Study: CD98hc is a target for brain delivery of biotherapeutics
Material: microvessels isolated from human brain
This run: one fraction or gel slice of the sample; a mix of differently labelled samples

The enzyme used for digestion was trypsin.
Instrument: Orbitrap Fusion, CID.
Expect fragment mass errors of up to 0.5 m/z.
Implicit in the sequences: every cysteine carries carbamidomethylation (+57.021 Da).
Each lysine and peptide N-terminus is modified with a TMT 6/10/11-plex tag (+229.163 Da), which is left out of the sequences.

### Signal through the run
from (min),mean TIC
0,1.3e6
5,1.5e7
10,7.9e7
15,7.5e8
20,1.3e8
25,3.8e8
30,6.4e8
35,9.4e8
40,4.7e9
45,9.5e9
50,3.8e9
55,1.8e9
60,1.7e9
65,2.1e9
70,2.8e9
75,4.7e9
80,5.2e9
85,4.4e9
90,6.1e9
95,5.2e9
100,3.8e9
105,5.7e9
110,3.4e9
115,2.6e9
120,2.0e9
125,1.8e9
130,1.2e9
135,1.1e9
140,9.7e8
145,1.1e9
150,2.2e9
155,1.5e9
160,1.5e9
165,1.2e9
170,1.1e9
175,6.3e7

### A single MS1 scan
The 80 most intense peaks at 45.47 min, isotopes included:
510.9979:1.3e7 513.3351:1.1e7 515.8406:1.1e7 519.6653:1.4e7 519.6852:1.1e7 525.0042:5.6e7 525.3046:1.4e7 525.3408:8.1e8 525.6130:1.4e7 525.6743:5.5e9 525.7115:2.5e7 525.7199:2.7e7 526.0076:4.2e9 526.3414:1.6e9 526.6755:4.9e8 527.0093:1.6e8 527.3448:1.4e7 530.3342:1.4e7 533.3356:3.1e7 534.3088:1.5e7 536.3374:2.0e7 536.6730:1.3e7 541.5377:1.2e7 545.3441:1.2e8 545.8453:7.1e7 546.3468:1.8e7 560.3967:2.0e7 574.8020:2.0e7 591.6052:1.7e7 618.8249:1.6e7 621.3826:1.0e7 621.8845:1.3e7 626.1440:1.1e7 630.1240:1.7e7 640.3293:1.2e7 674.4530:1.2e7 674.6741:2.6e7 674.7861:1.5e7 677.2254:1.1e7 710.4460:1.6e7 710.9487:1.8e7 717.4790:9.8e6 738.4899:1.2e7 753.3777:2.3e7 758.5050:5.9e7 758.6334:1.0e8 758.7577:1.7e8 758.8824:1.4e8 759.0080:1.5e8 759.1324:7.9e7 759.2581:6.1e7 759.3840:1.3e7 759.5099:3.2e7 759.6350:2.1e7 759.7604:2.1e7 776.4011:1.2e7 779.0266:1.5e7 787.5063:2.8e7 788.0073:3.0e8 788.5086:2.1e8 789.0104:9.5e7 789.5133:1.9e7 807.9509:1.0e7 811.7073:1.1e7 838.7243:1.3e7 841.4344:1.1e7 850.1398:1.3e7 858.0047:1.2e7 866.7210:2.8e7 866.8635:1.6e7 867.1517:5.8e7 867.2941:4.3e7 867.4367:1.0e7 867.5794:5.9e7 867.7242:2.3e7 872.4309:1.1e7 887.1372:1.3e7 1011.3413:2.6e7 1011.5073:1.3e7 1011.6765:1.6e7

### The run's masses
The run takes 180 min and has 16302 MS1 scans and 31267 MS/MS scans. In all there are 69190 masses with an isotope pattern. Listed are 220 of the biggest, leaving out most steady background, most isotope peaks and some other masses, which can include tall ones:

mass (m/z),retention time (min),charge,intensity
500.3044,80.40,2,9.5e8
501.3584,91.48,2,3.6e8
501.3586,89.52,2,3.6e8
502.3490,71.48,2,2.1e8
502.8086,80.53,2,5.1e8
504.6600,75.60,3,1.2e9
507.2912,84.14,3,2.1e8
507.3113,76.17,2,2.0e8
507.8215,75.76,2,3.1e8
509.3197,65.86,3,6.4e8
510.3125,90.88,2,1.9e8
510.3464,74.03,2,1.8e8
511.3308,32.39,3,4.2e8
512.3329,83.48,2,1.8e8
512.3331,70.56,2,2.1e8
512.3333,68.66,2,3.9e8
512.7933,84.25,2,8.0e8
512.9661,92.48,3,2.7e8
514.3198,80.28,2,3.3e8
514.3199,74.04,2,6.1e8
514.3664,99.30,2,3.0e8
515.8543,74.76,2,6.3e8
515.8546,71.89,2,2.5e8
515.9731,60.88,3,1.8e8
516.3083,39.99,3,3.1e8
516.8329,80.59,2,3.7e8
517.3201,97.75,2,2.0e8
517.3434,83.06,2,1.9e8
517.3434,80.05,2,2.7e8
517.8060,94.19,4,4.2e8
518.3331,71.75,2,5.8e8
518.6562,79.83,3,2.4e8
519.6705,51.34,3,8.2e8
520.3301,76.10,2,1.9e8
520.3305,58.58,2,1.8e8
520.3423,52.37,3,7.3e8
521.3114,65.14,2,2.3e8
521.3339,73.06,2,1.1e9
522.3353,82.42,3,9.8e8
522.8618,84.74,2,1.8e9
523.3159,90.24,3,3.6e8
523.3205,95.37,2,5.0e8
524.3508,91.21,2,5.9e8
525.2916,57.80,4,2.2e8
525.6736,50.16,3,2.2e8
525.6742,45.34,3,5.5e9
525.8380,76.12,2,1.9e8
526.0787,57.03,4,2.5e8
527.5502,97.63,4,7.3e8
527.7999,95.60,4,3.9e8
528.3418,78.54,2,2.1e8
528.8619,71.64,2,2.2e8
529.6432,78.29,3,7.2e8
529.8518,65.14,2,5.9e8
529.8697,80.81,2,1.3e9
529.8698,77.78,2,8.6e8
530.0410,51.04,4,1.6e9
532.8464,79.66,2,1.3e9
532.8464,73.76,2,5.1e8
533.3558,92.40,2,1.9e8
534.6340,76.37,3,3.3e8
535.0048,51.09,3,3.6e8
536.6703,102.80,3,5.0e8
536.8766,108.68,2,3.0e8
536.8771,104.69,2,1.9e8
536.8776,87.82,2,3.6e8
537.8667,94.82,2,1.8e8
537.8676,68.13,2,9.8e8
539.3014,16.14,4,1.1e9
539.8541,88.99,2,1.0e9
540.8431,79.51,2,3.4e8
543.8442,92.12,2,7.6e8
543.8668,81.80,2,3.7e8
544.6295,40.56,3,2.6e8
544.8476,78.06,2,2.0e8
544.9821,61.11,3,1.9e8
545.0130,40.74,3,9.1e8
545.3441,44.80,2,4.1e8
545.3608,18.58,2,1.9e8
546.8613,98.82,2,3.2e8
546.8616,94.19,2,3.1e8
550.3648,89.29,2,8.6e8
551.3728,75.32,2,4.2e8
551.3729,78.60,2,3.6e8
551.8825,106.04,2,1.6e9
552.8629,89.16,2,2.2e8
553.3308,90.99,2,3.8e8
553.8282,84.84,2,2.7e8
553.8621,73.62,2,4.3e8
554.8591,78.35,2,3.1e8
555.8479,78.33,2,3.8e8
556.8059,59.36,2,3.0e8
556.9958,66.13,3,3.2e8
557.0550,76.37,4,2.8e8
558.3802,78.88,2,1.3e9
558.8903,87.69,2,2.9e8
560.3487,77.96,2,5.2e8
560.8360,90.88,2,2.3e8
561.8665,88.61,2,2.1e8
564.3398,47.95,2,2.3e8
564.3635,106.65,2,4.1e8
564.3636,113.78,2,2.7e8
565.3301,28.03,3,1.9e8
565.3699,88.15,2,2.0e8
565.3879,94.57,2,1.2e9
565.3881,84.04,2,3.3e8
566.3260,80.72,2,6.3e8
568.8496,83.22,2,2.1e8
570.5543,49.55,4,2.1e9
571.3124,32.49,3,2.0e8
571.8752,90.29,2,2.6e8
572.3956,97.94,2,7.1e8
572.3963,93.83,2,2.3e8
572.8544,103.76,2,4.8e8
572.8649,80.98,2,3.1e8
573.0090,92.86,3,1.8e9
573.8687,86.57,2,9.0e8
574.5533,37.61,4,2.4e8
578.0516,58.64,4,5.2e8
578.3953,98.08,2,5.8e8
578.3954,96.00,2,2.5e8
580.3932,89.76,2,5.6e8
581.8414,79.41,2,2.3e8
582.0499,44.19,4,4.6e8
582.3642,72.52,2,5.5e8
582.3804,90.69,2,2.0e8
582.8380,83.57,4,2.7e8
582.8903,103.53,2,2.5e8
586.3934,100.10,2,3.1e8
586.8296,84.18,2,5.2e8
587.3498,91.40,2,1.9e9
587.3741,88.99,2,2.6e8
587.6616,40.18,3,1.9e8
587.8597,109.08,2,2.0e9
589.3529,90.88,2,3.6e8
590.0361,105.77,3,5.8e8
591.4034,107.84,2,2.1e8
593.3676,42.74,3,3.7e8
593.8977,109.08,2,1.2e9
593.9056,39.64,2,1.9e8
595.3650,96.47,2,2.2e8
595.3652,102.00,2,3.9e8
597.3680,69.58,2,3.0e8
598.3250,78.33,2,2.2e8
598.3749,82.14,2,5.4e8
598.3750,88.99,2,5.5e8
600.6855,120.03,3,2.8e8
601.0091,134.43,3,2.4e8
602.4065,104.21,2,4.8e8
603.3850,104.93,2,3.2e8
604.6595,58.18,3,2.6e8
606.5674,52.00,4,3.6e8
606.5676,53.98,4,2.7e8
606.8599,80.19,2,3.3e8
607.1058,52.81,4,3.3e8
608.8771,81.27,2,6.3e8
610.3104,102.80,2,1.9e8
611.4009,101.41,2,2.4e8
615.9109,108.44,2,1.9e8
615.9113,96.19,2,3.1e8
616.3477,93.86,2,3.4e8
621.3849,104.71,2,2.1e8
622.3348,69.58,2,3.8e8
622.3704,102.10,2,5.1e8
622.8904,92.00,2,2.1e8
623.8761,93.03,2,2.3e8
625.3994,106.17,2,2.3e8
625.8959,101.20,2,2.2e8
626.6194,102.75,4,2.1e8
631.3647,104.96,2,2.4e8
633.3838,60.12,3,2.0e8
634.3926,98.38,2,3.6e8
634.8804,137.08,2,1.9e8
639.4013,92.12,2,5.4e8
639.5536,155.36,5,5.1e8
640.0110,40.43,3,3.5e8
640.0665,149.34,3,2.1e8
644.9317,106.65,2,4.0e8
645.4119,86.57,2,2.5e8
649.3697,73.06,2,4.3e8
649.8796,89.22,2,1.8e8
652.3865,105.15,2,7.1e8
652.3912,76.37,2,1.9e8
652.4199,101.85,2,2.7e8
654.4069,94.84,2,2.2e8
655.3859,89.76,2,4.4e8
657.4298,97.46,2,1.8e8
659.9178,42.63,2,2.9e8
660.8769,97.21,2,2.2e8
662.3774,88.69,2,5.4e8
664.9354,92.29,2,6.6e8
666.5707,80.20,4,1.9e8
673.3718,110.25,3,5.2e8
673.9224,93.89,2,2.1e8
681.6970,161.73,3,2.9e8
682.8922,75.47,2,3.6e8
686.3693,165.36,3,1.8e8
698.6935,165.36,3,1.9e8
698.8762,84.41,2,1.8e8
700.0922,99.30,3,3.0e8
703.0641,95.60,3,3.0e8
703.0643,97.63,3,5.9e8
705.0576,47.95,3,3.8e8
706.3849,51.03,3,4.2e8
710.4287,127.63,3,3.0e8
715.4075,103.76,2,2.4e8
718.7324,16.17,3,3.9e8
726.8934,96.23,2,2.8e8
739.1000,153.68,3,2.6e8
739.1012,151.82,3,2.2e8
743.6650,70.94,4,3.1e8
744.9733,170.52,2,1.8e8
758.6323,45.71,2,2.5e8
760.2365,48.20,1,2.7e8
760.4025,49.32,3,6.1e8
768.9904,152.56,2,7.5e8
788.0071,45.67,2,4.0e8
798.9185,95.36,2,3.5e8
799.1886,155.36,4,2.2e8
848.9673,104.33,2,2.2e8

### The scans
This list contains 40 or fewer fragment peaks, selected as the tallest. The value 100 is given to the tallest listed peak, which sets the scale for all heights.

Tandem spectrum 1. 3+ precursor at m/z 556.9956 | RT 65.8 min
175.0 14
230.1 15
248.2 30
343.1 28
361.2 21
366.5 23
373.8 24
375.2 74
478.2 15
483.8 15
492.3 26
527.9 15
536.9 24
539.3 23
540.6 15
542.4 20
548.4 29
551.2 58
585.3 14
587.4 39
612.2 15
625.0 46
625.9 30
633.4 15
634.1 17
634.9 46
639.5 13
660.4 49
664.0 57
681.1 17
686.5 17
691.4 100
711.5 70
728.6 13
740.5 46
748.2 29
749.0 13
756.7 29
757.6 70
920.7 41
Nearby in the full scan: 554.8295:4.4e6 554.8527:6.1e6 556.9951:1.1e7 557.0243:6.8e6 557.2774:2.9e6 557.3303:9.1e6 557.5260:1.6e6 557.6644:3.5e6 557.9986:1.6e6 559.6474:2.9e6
Proposed sequence: RHPEYAVSVLLR
Estimated confidence: secure
From: Albumin (ALB, P02769, Bos taurus), a common contaminant
Fragment matches: 175.0: y1+; 375.2: b4++; 492.3: b6++; 551.2: precursor-H2O+++; 585.3: b8++; 587.4: y5+; 634.9: b9++; 686.5: y6+; 691.4: b10++; 748.2: b11++; 757.6: y7+; 920.7: y8+

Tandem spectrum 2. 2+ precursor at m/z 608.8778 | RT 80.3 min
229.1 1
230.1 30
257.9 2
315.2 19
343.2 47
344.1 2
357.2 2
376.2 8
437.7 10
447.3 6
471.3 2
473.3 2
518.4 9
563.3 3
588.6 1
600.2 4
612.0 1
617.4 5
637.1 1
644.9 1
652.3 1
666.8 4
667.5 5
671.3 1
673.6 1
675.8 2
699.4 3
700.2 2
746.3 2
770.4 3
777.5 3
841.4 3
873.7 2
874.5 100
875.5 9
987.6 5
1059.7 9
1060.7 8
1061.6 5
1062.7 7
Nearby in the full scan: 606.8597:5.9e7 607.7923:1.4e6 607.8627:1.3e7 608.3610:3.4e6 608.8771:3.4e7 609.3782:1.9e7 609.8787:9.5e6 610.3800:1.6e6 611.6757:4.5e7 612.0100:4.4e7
Proposed sequence: LPCVAAK
Estimated confidence: secure
From: Citrate synthase, mitochondrial (CS, O75390)
Fragment matches: 315.2: a1+; 343.2: b1+; 376.2: y1+; 437.7: y6++; 447.3: y2+; 518.4: y3+; 617.4: y4+; 699.4: b4+; 770.4: b5+; 777.5: y5+; 841.4: b6+; 874.5: y6+; 875.5: y6+ iso1

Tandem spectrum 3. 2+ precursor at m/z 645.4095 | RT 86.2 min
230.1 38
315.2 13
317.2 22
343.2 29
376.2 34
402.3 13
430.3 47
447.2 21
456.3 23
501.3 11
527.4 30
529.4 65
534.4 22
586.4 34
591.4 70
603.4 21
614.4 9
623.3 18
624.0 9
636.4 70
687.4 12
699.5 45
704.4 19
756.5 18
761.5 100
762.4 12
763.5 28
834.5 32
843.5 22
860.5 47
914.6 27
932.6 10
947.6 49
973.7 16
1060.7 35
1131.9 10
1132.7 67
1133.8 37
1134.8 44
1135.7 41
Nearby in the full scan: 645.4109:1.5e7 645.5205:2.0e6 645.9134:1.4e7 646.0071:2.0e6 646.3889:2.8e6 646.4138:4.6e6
Proposed sequence: SLVGLGGTK
Estimated confidence: secure
From: Keratin, type II cytoskeletal 2 epidermal (KRT2, P35908) (or a close relative), a common contaminant
Fragment matches: 317.2: b1+; 376.2: y1+; 402.3: a2+; 430.3: b2+; 501.3: a3+; 529.4: b3+; 534.4: y3+; 586.4: b4+; 591.4: y4+; 636.4: precursor-H2O++; 687.4: y5-NH3+; 699.5: b5+; 704.4: y5+; 756.5: b6+; 761.5: y6+; 762.4: y6+ iso1; 843.5: y7-NH3+; 860.5: y7+; 914.6: b8+; 973.7: y8+

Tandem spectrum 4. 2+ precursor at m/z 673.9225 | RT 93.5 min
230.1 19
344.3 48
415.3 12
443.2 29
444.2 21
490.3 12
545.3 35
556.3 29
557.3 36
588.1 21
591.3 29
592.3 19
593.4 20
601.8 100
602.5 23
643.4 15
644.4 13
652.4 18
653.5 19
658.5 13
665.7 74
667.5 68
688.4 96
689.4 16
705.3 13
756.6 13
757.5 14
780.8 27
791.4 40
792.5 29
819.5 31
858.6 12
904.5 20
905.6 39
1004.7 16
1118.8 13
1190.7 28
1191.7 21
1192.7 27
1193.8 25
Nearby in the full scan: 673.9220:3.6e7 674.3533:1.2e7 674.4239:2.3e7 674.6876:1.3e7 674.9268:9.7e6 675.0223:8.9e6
Proposed sequence: NVLSLTNK
Estimated confidence: secure
From: Integrin beta-1 (ITGB1, P05556)
Fragment matches: 344.3: b1+; 415.3: a2+; 443.2: b2+; 490.3: y2+; 556.3: b3+; 591.3: y3+; 643.4: b4+; 756.6: b5+; 791.4: y5+; 904.5: y6+

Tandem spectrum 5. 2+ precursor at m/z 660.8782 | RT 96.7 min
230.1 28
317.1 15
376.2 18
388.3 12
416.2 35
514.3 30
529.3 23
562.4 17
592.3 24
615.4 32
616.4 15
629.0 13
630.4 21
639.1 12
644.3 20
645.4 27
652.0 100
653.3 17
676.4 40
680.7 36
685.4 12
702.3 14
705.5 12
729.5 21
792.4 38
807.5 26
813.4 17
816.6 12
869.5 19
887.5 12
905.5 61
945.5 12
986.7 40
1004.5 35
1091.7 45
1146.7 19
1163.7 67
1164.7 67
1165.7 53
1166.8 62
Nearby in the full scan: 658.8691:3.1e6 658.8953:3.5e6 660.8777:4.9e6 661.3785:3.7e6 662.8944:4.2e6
Proposed sequence: SVLSLSAVCR
Estimated confidence: secure
From: F-box only protein 7 (FBXO7, Q9Y3I1)
Fragment matches: 317.1: b1+ or y2-H2O+; 388.3: a2+; 416.2: b2+; 529.3: b3+; 592.3: y5+; 616.4: b4+; 652.0: precursor-H2O++; 705.5: y6+; 729.5: b5+; 792.4: y7+; 816.6: b6+; 869.5: b7-H2O+; 887.5: b7+; 905.5: y8+; 986.7: b8+; 1004.5: y9+; 1146.7: b9+

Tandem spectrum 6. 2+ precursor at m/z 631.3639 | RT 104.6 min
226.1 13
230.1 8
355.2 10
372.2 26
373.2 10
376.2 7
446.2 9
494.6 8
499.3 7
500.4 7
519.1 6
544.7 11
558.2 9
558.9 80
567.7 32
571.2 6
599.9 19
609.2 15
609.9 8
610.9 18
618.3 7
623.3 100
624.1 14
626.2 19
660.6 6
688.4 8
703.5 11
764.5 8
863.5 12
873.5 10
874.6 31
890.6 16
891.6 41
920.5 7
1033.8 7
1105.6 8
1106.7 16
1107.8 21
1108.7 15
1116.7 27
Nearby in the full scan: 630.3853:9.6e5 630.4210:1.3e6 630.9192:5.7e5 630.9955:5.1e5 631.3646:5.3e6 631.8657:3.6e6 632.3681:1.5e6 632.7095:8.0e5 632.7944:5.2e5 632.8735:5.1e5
Proposed sequence: IRPFFPQQ
Estimated confidence: probable
From: Fibrinogen beta chain (FGB, P02675)
Fragment matches: 355.2: y3-NH3+; 372.2: y3+; 494.6: b6++; 499.3: b2+; 519.1: y4+; 623.3: precursor-NH3++; 873.5: b5-NH3+; 890.6: b5+

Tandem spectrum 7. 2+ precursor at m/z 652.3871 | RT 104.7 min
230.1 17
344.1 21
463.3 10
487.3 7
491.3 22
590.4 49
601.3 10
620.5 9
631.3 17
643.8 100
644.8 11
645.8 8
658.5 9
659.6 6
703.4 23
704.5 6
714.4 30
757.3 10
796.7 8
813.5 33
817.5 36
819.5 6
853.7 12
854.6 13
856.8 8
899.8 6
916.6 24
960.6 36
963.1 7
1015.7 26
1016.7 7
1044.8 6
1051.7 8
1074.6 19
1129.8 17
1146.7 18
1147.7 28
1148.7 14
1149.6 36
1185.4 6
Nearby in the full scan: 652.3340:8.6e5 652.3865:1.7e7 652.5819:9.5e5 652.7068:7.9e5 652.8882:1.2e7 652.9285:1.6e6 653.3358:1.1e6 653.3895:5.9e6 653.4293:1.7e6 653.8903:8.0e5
Proposed sequence: NFVINVVNR
Estimated confidence: secure
From: Collagen alpha-2(VI) chain (COL6A2, P12110)
Fragment matches: 344.1: b1+; 463.3: a2+; 487.3: y4+; 491.3: b2+; 590.4: b3+; 601.3: y5+; 643.8: precursor-H2O++; 703.4: b4+; 704.5: b4+ iso1; 714.4: y6+; 813.5: y7+; 817.5: b5+; 916.6: b6+; 960.6: y8+; 1015.7: b7+; 1016.7: b7+ iso1; 1129.8: b8+

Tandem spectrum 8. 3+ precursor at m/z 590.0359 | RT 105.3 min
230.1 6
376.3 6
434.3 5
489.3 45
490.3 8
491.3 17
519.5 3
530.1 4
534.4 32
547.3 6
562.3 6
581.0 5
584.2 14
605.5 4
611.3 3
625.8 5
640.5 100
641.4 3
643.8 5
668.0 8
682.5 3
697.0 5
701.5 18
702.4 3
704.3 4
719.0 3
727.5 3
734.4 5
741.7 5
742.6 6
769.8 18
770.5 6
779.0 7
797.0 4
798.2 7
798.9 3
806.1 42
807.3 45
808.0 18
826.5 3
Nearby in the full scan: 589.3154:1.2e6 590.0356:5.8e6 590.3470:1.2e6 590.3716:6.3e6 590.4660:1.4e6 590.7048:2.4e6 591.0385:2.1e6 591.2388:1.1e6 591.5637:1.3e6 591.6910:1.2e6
Proposed sequence: GFIYKPDLK
Estimated confidence: secure
From: Fibrillin-1 (FBN1, P35555)
Fragment matches: 376.3: y1+; 434.3: b2+; 489.3: y2+; 490.3: y2+ iso1; 530.1: y5++; 534.4: b5++; 547.3: b3+; 584.2: precursor-H2O+++; 611.3: y6++; 640.5: b7++; 668.0: y7++; 697.0: b8++; 701.5: y4+; 702.4: y4+ iso1

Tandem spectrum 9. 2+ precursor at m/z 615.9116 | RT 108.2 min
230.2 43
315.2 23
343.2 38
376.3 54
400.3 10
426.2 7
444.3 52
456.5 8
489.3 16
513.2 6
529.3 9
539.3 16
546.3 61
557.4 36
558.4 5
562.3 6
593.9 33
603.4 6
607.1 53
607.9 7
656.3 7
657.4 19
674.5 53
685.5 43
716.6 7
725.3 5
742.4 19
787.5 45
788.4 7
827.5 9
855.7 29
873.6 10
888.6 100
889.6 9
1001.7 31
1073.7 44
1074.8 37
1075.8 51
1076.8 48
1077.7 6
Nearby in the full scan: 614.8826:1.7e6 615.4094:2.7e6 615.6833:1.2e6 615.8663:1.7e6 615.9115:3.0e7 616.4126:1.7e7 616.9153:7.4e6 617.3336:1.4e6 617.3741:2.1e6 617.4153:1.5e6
Proposed sequence: LTIQGLK
Estimated confidence: favoured
Also possible: LTLQGLK [outside chance]
From: Aconitate hydratase, mitochondrial (ACO2, Q99798) (or a close relative)
Fragment matches for the leading candidate: 315.2: a1+; 343.2: b1+; 376.3: y1+; 426.2: b2-H2O+; 444.3: b2+; 489.3: y2+; 529.3: a3+ or y3-NH3+; 539.3: b3-H2O+; 546.3: y3+; 557.4: b3+; 558.4: b3+ iso1; 607.1: precursor-H2O++; 656.3: y4-H2O+; 657.4: y4-NH3+; 674.5: y4+; 685.5: b4+; 725.3: b5-NH3+; 742.4: b5+; 787.5: y5+; 788.4: y5+ iso1; 827.5: a6+; 855.7: b6+; 888.6: y6+; 889.6: y6+ iso1

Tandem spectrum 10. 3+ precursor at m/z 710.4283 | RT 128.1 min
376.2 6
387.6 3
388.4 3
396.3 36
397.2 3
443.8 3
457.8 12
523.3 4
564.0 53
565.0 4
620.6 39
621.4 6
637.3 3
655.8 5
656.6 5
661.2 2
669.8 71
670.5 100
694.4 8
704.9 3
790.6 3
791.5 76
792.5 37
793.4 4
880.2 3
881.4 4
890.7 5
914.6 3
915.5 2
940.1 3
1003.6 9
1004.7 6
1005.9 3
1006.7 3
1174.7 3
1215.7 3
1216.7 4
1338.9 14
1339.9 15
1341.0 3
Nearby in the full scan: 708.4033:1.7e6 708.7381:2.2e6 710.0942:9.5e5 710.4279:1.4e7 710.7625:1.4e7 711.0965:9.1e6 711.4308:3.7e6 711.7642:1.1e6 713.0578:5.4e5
Proposed sequence: MKPVPDLVPGNFK
Estimated confidence: secure
From: Fibrinogen alpha chain (FGA, P02671)
Fragment matches: 376.2: y1+; 396.3: y5++; 457.8: b4++; 523.3: y2+; 564.0: b6++; 620.6: b7++; 637.3: y3+; 669.8: b8++; 694.4: y4+; 791.5: y5+; 792.5: y5+ iso1; 890.7: y6+; 914.6: b4+; 1003.6: y7+; 1004.7: y7+ iso1; 1215.7: y9+; 1338.9: b8+; 1339.9: b8+ iso1

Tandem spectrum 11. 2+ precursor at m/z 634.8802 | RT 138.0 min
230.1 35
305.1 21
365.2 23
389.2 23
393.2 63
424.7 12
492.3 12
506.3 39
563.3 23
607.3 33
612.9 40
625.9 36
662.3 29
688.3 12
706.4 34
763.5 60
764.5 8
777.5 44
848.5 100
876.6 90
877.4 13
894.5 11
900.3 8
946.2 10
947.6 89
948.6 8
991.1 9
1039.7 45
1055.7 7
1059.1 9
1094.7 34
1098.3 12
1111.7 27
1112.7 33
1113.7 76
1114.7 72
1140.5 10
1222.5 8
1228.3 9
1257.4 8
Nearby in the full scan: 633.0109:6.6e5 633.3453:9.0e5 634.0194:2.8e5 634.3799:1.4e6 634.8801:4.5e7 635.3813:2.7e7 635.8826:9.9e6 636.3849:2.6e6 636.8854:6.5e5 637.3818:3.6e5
Proposed sequence: YLTVAAVFR
Estimated confidence: secure
From: Tubulin beta-4B chain (TUBB4B, P68371) (or a close relative)
Fragment matches: 305.1: y2-NH3+; 365.2: a1+; 393.2: b1+; 492.3: y4+; 506.3: b2+; 563.3: y5+; 607.3: b3+; 625.9: precursor-H2O++; 662.3: y6+; 688.3: b4-H2O+; 706.4: b4+; 763.5: y7+; 764.5: y7+ iso1; 777.5: b5+; 848.5: b6+; 876.6: y8+; 877.4: y8+ iso1; 947.6: b7+; 948.6: b7+ iso1; 1094.7: b8+

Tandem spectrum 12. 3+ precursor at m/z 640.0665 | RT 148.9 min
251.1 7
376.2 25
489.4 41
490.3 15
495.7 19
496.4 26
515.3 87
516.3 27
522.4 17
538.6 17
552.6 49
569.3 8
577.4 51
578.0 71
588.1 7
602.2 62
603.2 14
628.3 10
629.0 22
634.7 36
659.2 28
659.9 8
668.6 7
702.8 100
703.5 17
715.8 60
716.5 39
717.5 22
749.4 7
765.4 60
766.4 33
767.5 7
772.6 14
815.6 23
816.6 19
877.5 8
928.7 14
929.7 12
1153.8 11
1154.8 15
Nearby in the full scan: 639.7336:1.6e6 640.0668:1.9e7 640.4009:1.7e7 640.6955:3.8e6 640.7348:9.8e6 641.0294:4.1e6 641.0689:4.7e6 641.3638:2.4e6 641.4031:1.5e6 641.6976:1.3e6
Proposed sequence: IGDLHPQIVNLLK
Estimated confidence: secure
From: Collagen alpha-3(VI) chain (COL6A3, P12111)
Fragment matches: 376.2: y1+; 489.4: y2+; 490.3: y2+ iso1; 495.7: b7++; 515.3: b3+; 516.3: b3+ iso1; 552.6: b8++; 569.3: y8-NH3++; 577.4: y8++; 602.2: b9++; 628.3: b4+; 659.2: b10++; 702.8: y10++; 715.8: b11++; 765.4: b5+; 766.4: b5+ iso1; 815.6: y5+; 928.7: y6+; 1153.8: y8+

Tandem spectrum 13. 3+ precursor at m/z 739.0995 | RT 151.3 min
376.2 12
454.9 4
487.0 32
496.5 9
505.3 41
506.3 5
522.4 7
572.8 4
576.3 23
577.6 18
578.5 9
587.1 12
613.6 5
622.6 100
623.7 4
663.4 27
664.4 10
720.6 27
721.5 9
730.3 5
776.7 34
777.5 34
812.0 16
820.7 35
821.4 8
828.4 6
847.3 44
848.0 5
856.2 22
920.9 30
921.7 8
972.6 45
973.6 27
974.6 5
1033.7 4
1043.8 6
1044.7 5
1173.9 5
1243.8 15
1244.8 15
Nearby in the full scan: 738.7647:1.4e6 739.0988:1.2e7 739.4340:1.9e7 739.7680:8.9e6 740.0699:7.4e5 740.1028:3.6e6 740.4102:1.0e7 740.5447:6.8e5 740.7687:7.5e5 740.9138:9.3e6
Proposed sequence: IHFPLATYAPVISAEK
Estimated confidence: secure
From: Tubulin alpha-1A chain (TUBA1A, Q71U36) (or a close relative)
Fragment matches: 376.2: y1+; 454.9: b6++; 487.0: y7++; 496.5: b7-H2O++; 505.3: y2+; 506.3: y2+ iso1; 522.4: y8++; 576.3: y3+; 587.1: b8++; 622.6: b9++; 663.4: y4+; 664.4: y4+ iso1; 720.6: b11++; 776.7: b12++ or y5+; 820.7: b13++; 856.2: b14++; 920.9: b15++; 972.6: y7+; 973.6: y7+ iso1; 1043.8: y8+; 1044.7: y8+ iso1; 1243.8: b9+

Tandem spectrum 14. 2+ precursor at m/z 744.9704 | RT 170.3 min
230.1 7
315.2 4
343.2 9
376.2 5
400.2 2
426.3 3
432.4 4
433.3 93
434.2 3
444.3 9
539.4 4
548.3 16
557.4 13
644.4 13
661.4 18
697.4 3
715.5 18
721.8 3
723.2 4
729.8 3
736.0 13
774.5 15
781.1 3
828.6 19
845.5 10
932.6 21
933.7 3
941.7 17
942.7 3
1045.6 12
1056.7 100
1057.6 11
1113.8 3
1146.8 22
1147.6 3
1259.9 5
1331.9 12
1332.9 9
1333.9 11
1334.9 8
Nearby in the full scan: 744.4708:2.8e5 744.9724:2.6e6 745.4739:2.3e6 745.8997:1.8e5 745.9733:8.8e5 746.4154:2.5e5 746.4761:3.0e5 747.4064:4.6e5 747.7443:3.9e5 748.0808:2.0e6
Proposed sequence: LTLSALIDGK
Estimated confidence: uncertain
Also possible: LTLSALLDGK [uncertain]
From: Non-selective voltage-gated ion channel VDAC3 (VDAC3, Q9Y277) (or a close relative)
Fragment matches for the leading candidate: 315.2: a1+; 343.2: b1+; 376.2: y1+; 426.3: b2-H2O+; 433.3: y2+; 434.2: y2+ iso1; 444.3: b2+; 539.4: b3-H2O+; 548.3: y3+; 557.4: b3+; 644.4: b4+; 661.4: y4+; 697.4: b5-H2O+; 715.5: b5+; 736.0: precursor-H2O++; 774.5: y5+; 828.6: b6+; 845.5: y6+; 932.6: y7+; 933.7: y7+ iso1; 941.7: b7+; 942.7: b7+ iso1; 1045.6: y8+; 1056.7: b8+; 1057.6: b8+ iso1; 1113.8: b9+; 1146.8: y9+; 1147.6: y9+ iso1

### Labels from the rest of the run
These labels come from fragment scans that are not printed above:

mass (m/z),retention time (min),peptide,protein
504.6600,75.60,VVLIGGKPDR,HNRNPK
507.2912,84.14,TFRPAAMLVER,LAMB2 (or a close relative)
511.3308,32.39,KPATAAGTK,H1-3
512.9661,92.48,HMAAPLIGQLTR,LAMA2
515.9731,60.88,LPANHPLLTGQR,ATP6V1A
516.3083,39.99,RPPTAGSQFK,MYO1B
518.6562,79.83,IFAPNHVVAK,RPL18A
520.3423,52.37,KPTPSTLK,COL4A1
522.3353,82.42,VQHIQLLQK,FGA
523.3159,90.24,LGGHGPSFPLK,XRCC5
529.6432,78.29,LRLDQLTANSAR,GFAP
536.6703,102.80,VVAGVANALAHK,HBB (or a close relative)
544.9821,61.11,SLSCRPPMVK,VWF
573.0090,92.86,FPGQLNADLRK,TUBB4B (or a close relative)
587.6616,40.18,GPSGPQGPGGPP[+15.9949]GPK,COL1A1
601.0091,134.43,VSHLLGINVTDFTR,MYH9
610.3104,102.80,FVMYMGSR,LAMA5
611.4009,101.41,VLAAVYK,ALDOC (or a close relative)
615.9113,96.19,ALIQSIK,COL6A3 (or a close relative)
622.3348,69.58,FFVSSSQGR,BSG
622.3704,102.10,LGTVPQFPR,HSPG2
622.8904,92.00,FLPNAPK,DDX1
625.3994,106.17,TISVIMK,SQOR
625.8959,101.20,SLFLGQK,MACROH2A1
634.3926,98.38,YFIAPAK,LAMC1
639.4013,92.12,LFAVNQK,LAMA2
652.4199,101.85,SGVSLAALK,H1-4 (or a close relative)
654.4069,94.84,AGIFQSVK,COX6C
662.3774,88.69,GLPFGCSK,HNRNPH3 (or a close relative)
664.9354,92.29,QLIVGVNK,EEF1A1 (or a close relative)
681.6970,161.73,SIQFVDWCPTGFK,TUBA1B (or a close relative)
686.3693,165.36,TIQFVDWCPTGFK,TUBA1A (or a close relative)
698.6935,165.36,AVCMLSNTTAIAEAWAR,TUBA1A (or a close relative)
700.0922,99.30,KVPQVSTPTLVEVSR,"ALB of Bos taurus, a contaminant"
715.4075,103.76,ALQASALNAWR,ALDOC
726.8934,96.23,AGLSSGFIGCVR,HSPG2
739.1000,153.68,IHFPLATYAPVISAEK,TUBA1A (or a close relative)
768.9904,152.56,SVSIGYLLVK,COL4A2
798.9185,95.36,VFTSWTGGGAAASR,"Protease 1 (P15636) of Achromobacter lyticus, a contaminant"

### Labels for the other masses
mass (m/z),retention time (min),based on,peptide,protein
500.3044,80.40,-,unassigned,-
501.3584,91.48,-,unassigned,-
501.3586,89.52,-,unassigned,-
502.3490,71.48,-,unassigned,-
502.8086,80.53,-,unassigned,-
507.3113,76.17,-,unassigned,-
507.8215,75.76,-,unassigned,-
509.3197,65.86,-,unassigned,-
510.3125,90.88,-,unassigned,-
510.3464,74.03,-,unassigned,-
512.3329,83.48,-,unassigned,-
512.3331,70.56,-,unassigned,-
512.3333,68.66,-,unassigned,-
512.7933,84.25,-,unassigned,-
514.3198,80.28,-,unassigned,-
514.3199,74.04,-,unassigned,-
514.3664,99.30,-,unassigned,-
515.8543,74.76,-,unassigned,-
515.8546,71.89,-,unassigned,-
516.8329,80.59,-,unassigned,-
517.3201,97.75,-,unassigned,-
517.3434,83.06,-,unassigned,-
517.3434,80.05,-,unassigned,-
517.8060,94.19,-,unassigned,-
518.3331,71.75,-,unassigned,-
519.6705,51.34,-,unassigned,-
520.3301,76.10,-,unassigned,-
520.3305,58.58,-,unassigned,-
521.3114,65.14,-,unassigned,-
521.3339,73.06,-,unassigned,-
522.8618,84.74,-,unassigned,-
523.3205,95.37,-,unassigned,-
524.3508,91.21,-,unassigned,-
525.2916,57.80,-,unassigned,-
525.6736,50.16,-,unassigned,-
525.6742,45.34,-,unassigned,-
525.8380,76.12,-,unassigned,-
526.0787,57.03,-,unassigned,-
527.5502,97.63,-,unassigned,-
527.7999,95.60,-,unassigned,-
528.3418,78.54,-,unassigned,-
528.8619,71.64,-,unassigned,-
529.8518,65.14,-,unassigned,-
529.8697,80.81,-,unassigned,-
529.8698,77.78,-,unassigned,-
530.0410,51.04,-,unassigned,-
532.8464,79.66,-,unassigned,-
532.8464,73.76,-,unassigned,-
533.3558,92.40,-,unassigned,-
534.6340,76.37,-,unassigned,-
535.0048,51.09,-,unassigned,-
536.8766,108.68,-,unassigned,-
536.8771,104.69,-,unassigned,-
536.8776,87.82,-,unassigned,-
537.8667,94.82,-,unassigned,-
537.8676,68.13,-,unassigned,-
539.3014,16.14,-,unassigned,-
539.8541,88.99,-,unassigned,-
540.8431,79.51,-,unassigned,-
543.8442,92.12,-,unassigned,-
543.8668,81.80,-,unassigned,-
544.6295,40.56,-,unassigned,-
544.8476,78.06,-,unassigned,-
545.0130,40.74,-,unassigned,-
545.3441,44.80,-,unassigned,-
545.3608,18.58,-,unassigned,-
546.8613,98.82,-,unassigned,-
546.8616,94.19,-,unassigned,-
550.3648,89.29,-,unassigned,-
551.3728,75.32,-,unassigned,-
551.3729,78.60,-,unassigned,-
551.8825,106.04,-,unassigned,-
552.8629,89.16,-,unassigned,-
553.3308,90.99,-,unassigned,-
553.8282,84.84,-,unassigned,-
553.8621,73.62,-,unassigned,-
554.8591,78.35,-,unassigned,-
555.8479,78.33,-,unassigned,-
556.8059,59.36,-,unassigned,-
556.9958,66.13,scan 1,RHPEYAVSVLLR,"ALB of Bos taurus, a contaminant"
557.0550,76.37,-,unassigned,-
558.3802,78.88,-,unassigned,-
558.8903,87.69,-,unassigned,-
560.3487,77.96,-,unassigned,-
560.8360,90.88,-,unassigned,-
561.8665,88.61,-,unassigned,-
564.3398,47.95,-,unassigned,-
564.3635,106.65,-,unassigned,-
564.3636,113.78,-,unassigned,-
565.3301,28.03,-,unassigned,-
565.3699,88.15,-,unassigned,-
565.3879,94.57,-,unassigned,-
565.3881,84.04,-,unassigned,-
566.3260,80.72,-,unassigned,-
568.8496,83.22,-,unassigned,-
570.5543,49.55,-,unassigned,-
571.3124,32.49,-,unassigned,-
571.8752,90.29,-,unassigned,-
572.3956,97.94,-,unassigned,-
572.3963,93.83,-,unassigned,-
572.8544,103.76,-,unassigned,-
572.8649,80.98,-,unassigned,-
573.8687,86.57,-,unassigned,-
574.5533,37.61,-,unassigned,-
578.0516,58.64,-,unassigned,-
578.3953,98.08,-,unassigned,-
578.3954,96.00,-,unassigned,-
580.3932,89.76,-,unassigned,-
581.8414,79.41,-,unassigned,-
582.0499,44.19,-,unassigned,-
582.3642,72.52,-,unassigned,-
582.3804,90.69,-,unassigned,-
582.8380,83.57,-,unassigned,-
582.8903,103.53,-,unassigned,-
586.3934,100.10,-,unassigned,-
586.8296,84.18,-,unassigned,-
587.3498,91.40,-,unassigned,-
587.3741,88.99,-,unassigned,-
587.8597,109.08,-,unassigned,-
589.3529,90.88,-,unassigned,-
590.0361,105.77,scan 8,GFIYKPDLK,FBN1
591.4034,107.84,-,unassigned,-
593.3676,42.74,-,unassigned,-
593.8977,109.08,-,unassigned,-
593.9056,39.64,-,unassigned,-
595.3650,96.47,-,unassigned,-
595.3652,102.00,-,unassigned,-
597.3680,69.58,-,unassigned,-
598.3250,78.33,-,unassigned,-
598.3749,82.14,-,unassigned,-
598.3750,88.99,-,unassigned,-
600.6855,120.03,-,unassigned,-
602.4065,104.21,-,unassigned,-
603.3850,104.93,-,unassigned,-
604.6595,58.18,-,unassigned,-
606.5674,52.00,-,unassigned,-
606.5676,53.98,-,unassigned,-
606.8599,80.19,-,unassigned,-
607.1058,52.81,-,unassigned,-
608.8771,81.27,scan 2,LPCVAAK,CS
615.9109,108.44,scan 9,LTIQGLK (I or L uncertain),ACO2 (or a close relative)
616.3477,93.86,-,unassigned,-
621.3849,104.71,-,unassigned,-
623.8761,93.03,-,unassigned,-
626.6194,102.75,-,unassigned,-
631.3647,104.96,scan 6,IRPFFPQQ,FGB
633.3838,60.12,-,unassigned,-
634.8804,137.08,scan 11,YLTVAAVFR,TUBB4B (or a close relative)
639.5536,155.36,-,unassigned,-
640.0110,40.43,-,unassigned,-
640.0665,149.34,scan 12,IGDLHPQIVNLLK,COL6A3
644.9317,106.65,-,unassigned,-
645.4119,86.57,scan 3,SLVGLGGTK,"KRT2 (or a close relative), a contaminant"
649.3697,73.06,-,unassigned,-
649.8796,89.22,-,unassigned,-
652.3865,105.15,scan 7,NFVINVVNR,COL6A2
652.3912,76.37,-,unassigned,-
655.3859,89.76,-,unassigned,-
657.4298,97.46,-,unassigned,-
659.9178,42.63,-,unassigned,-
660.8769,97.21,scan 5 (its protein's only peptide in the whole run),SVLSLSAVCR,FBXO7 (rests on one peptide)
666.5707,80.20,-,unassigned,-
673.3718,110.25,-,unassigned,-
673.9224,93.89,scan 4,NVLSLTNK,ITGB1
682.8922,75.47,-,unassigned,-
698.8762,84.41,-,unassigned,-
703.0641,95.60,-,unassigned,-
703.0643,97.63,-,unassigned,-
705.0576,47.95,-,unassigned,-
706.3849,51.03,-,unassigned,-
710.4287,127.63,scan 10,MKPVPDLVPGNFK,FGA
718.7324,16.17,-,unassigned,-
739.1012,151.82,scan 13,IHFPLATYAPVISAEK,TUBA1A (or a close relative)
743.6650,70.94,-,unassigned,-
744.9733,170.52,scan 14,LTLSALIDGK (I or L uncertain),VDAC3 (or a close relative)
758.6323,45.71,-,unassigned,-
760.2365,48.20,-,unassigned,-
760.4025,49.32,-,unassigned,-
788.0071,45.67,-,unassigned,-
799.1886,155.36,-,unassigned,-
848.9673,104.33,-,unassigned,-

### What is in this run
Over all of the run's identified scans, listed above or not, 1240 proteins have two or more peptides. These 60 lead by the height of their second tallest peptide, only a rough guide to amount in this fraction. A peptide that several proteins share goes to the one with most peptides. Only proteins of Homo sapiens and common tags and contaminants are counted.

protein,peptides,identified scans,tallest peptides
"Elongation factor 1-alpha 1 (EEF1A1, P68104) (or a close relative)",10,16,6.6e8 5.2e8 1.1e8
"Tubulin beta-4B chain (TUBB4B, P68371) (or a close relative)",28,66,1.8e9 3.6e8 1.9e8
"Albumin (ALB, P02769, Bos taurus), a common contaminant",47,90,3.2e8 3.0e8 2.8e8
"Fibrinogen alpha chain (FGA, P02671)",13,32,9.8e8 3.0e8 2.4e7
"Basement membrane-specific heparan sulfate proteoglycan core protein (HSPG2, P98160)",62,83,5.1e8 2.8e8 1.7e8
"Collagen alpha-3(VI) chain (COL6A3, P12111)",41,66,3.1e8 2.8e8 2.1e8
"Laminin subunit alpha-2 (LAMA2, P24043)",22,36,5.4e8 2.7e8 5.7e7
"Fructose-bisphosphate aldolase C (ALDOC, P09972)",4,7,2.4e8 2.4e8 3.7e6
"Core histone macro-H2A.1 (MACROH2A1, O75367)",10,17,4.2e8 2.2e8 7.1e7
"14-3-3 protein eta (YWHAH, Q04917) (or a close relative)",2,3,3.2e8 2.0e8
"Tubulin alpha-1A chain (TUBA1A, Q71U36) (or a close relative)",23,77,2.6e8 1.9e8 1.8e8
"Fibrillin-1 (FBN1, P35555)",15,26,5.8e8 1.7e8 2.2e7
"X-ray repair cross-complementing protein 5 (XRCC5, P13010)",7,10,3.6e8 1.7e8 9.8e7
"ADP/ATP translocase 2 (SLC25A5, P05141)",7,10,1.8e8 1.5e8 2.1e7
"AP-2 complex subunit mu (AP2M1, Q96CW1)",6,9,1.5e8 1.5e8 1.8e7
"Laminin subunit alpha-5 (LAMA5, O15230)",25,29,1.9e8 1.4e8 6.2e7
"Heterogeneous nuclear ribonucleoprotein M (HNRNPM, P52272)",7,16,1.7e8 1.3e8 3.8e7
"Myosin-9 (MYH9, P35579)",23,31,2.4e8 1.2e8 1.2e8
"Dihydropyrimidinase-related protein 2 (DPYSL2, Q16555)",4,8,1.2e8 1.2e8 2.7e7
"Collagen alpha-2(VI) chain (COL6A2, P12110)",10,17,7.1e8 1.1e8 4.8e7
"2',3'-cyclic-nucleotide 3'-phosphodiesterase (CNP, P09543)",6,7,1.4e8 1.1e8 1.2e7
"Small ribosomal subunit protein uS17 (RPS11, P62280)",2,2,1.4e8 1.1e8
"Synapsin-1 (SYN1, P17600)",4,15,1.1e8 1.0e8 8.2e6
"Nidogen-2 (NID2, Q14112)",6,9,1.6e8 1.0e8 8.2e6
"Neutral alpha-glucosidase AB (GANAB, Q14697)",6,6,1.3e8 1.0e8 1.0e7
"Unconventional myosin-Ib (MYO1B, O43795)",6,8,3.1e8 9.6e7 2.5e7
"Succinate--CoA ligase [ADP/GDP-forming] subunit alpha, mitochondrial (SUCLG1, P53597)",6,10,1.2e8 9.5e7 5.9e7
"Unconventional myosin-Ic (MYO1C, O00159)",7,12,1.1e8 9.4e7 2.3e7
"Laminin subunit beta-2 (LAMB2, P55268)",19,23,2.1e8 9.2e7 5.5e7
"Scaffold protein ILK (ILK, Q13418)",6,9,3.2e8 9.2e7 6.9e7
"Alpha-enolase (ENO1, P06733)",3,5,9.1e7 9.0e7 0
"Fibronectin (FN1, P02751)",11,15,3.4e8 8.8e7 4.2e7
"Epoxide hydrolase 1 (EPHX1, P07099)",3,3,1.2e8 8.4e7 7.7e6
"Collagen alpha-1(IV) chain (COL4A1, P02462)",16,26,7.3e8 8.2e7 6.4e7
"Alpha-internexin (INA, Q16352)",5,9,9.2e7 7.8e7 7.3e7
"Isoform 3 of Nucleoside diphosphate kinase B (NME2, P22392-2) (or a close relative)",3,6,1.8e8 7.5e7 1.5e7
"Citrate synthase, mitochondrial (CS, O75390)",4,7,6.3e8 7.4e7 4.9e7
"Endoplasmin (HSP90B1, P14625)",6,6,1.7e8 7.2e7 5.0e7
"ATP-dependent translocase ABCB1 (ABCB1, P08183)",6,10,1.9e8 7.0e7 2.1e7
"60 kDa heat shock protein, mitochondrial (HSPD1, P10809)",4,6,8.9e7 7.0e7 5.3e7
"Non-selective voltage-gated ion channel VDAC3 (VDAC3, Q9Y277)",10,14,1.8e8 6.9e7 5.1e7
"Collagen alpha-2(IV) chain (COL4A2, P08572)",13,31,7.5e8 6.6e7 4.2e7
"Ubiquitin-like modifier-activating enzyme 1 (UBA1, P22314)",8,11,8.8e7 6.5e7 2.8e7
"Malate dehydrogenase, mitochondrial (MDH2, P40926)",4,6,9.7e7 6.4e7 1.9e7
"Heterogeneous nuclear ribonucleoprotein F (HNRNPF, P52597)",3,3,1.5e8 6.4e7 0
"Myelin basic protein (MBP, P02686)",7,15,7.2e7 6.3e7 4.4e7
"Talin-1 (TLN1, Q9Y490)",13,19,1.1e8 6.2e7 5.7e7
"Myoferlin (MYOF, Q9NZM1)",11,17,8.3e7 6.2e7 4.3e7
"Immunoglobulin heavy constant mu (IGHM, P01871)",4,4,9.4e7 6.2e7 3.9e7
"von Willebrand factor (VWF, P04275)",20,27,1.9e8 6.1e7 3.0e7
"Inositol 1,4,5-trisphosphate-gated calcium channel ITPR1 (ITPR1, Q14643)",14,17,1.2e8 6.1e7 3.0e7
"Glyceraldehyde-3-phosphate dehydrogenase (GAPDH, P04406)",8,17,1.6e8 6.0e7 5.0e7
"Collagen alpha-1(I) chain (COL1A1, P02452)",18,35,1.9e8 5.6e7 5.3e7
"Transitional endoplasmic reticulum ATPase (VCP, P55072)",6,9,8.2e7 5.6e7 1.7e7
"Histone H1.2 (H1-2, P16403)",2,3,1.8e9 5.4e7
"Small ribosomal subunit protein uS13 (RPS18, P62269)",2,2,1.0e8 5.4e7
"Collagen alpha-2(I) chain (COL1A2, P08123)",17,27,1.2e8 5.3e7 5.2e7
"Pre-mRNA-processing-splicing factor 8 (PRPF8, Q6P2Q9)",15,18,7.5e7 5.3e7 4.9e7
"Ras GTPase-activating-like protein IQGAP1 (IQGAP1, P46940)",8,12,5.3e7 5.3e7 2.1e7
"Transferrin receptor protein 1 (TFRC, P02786)",7,7,9.6e7 5.3e7 2.8e7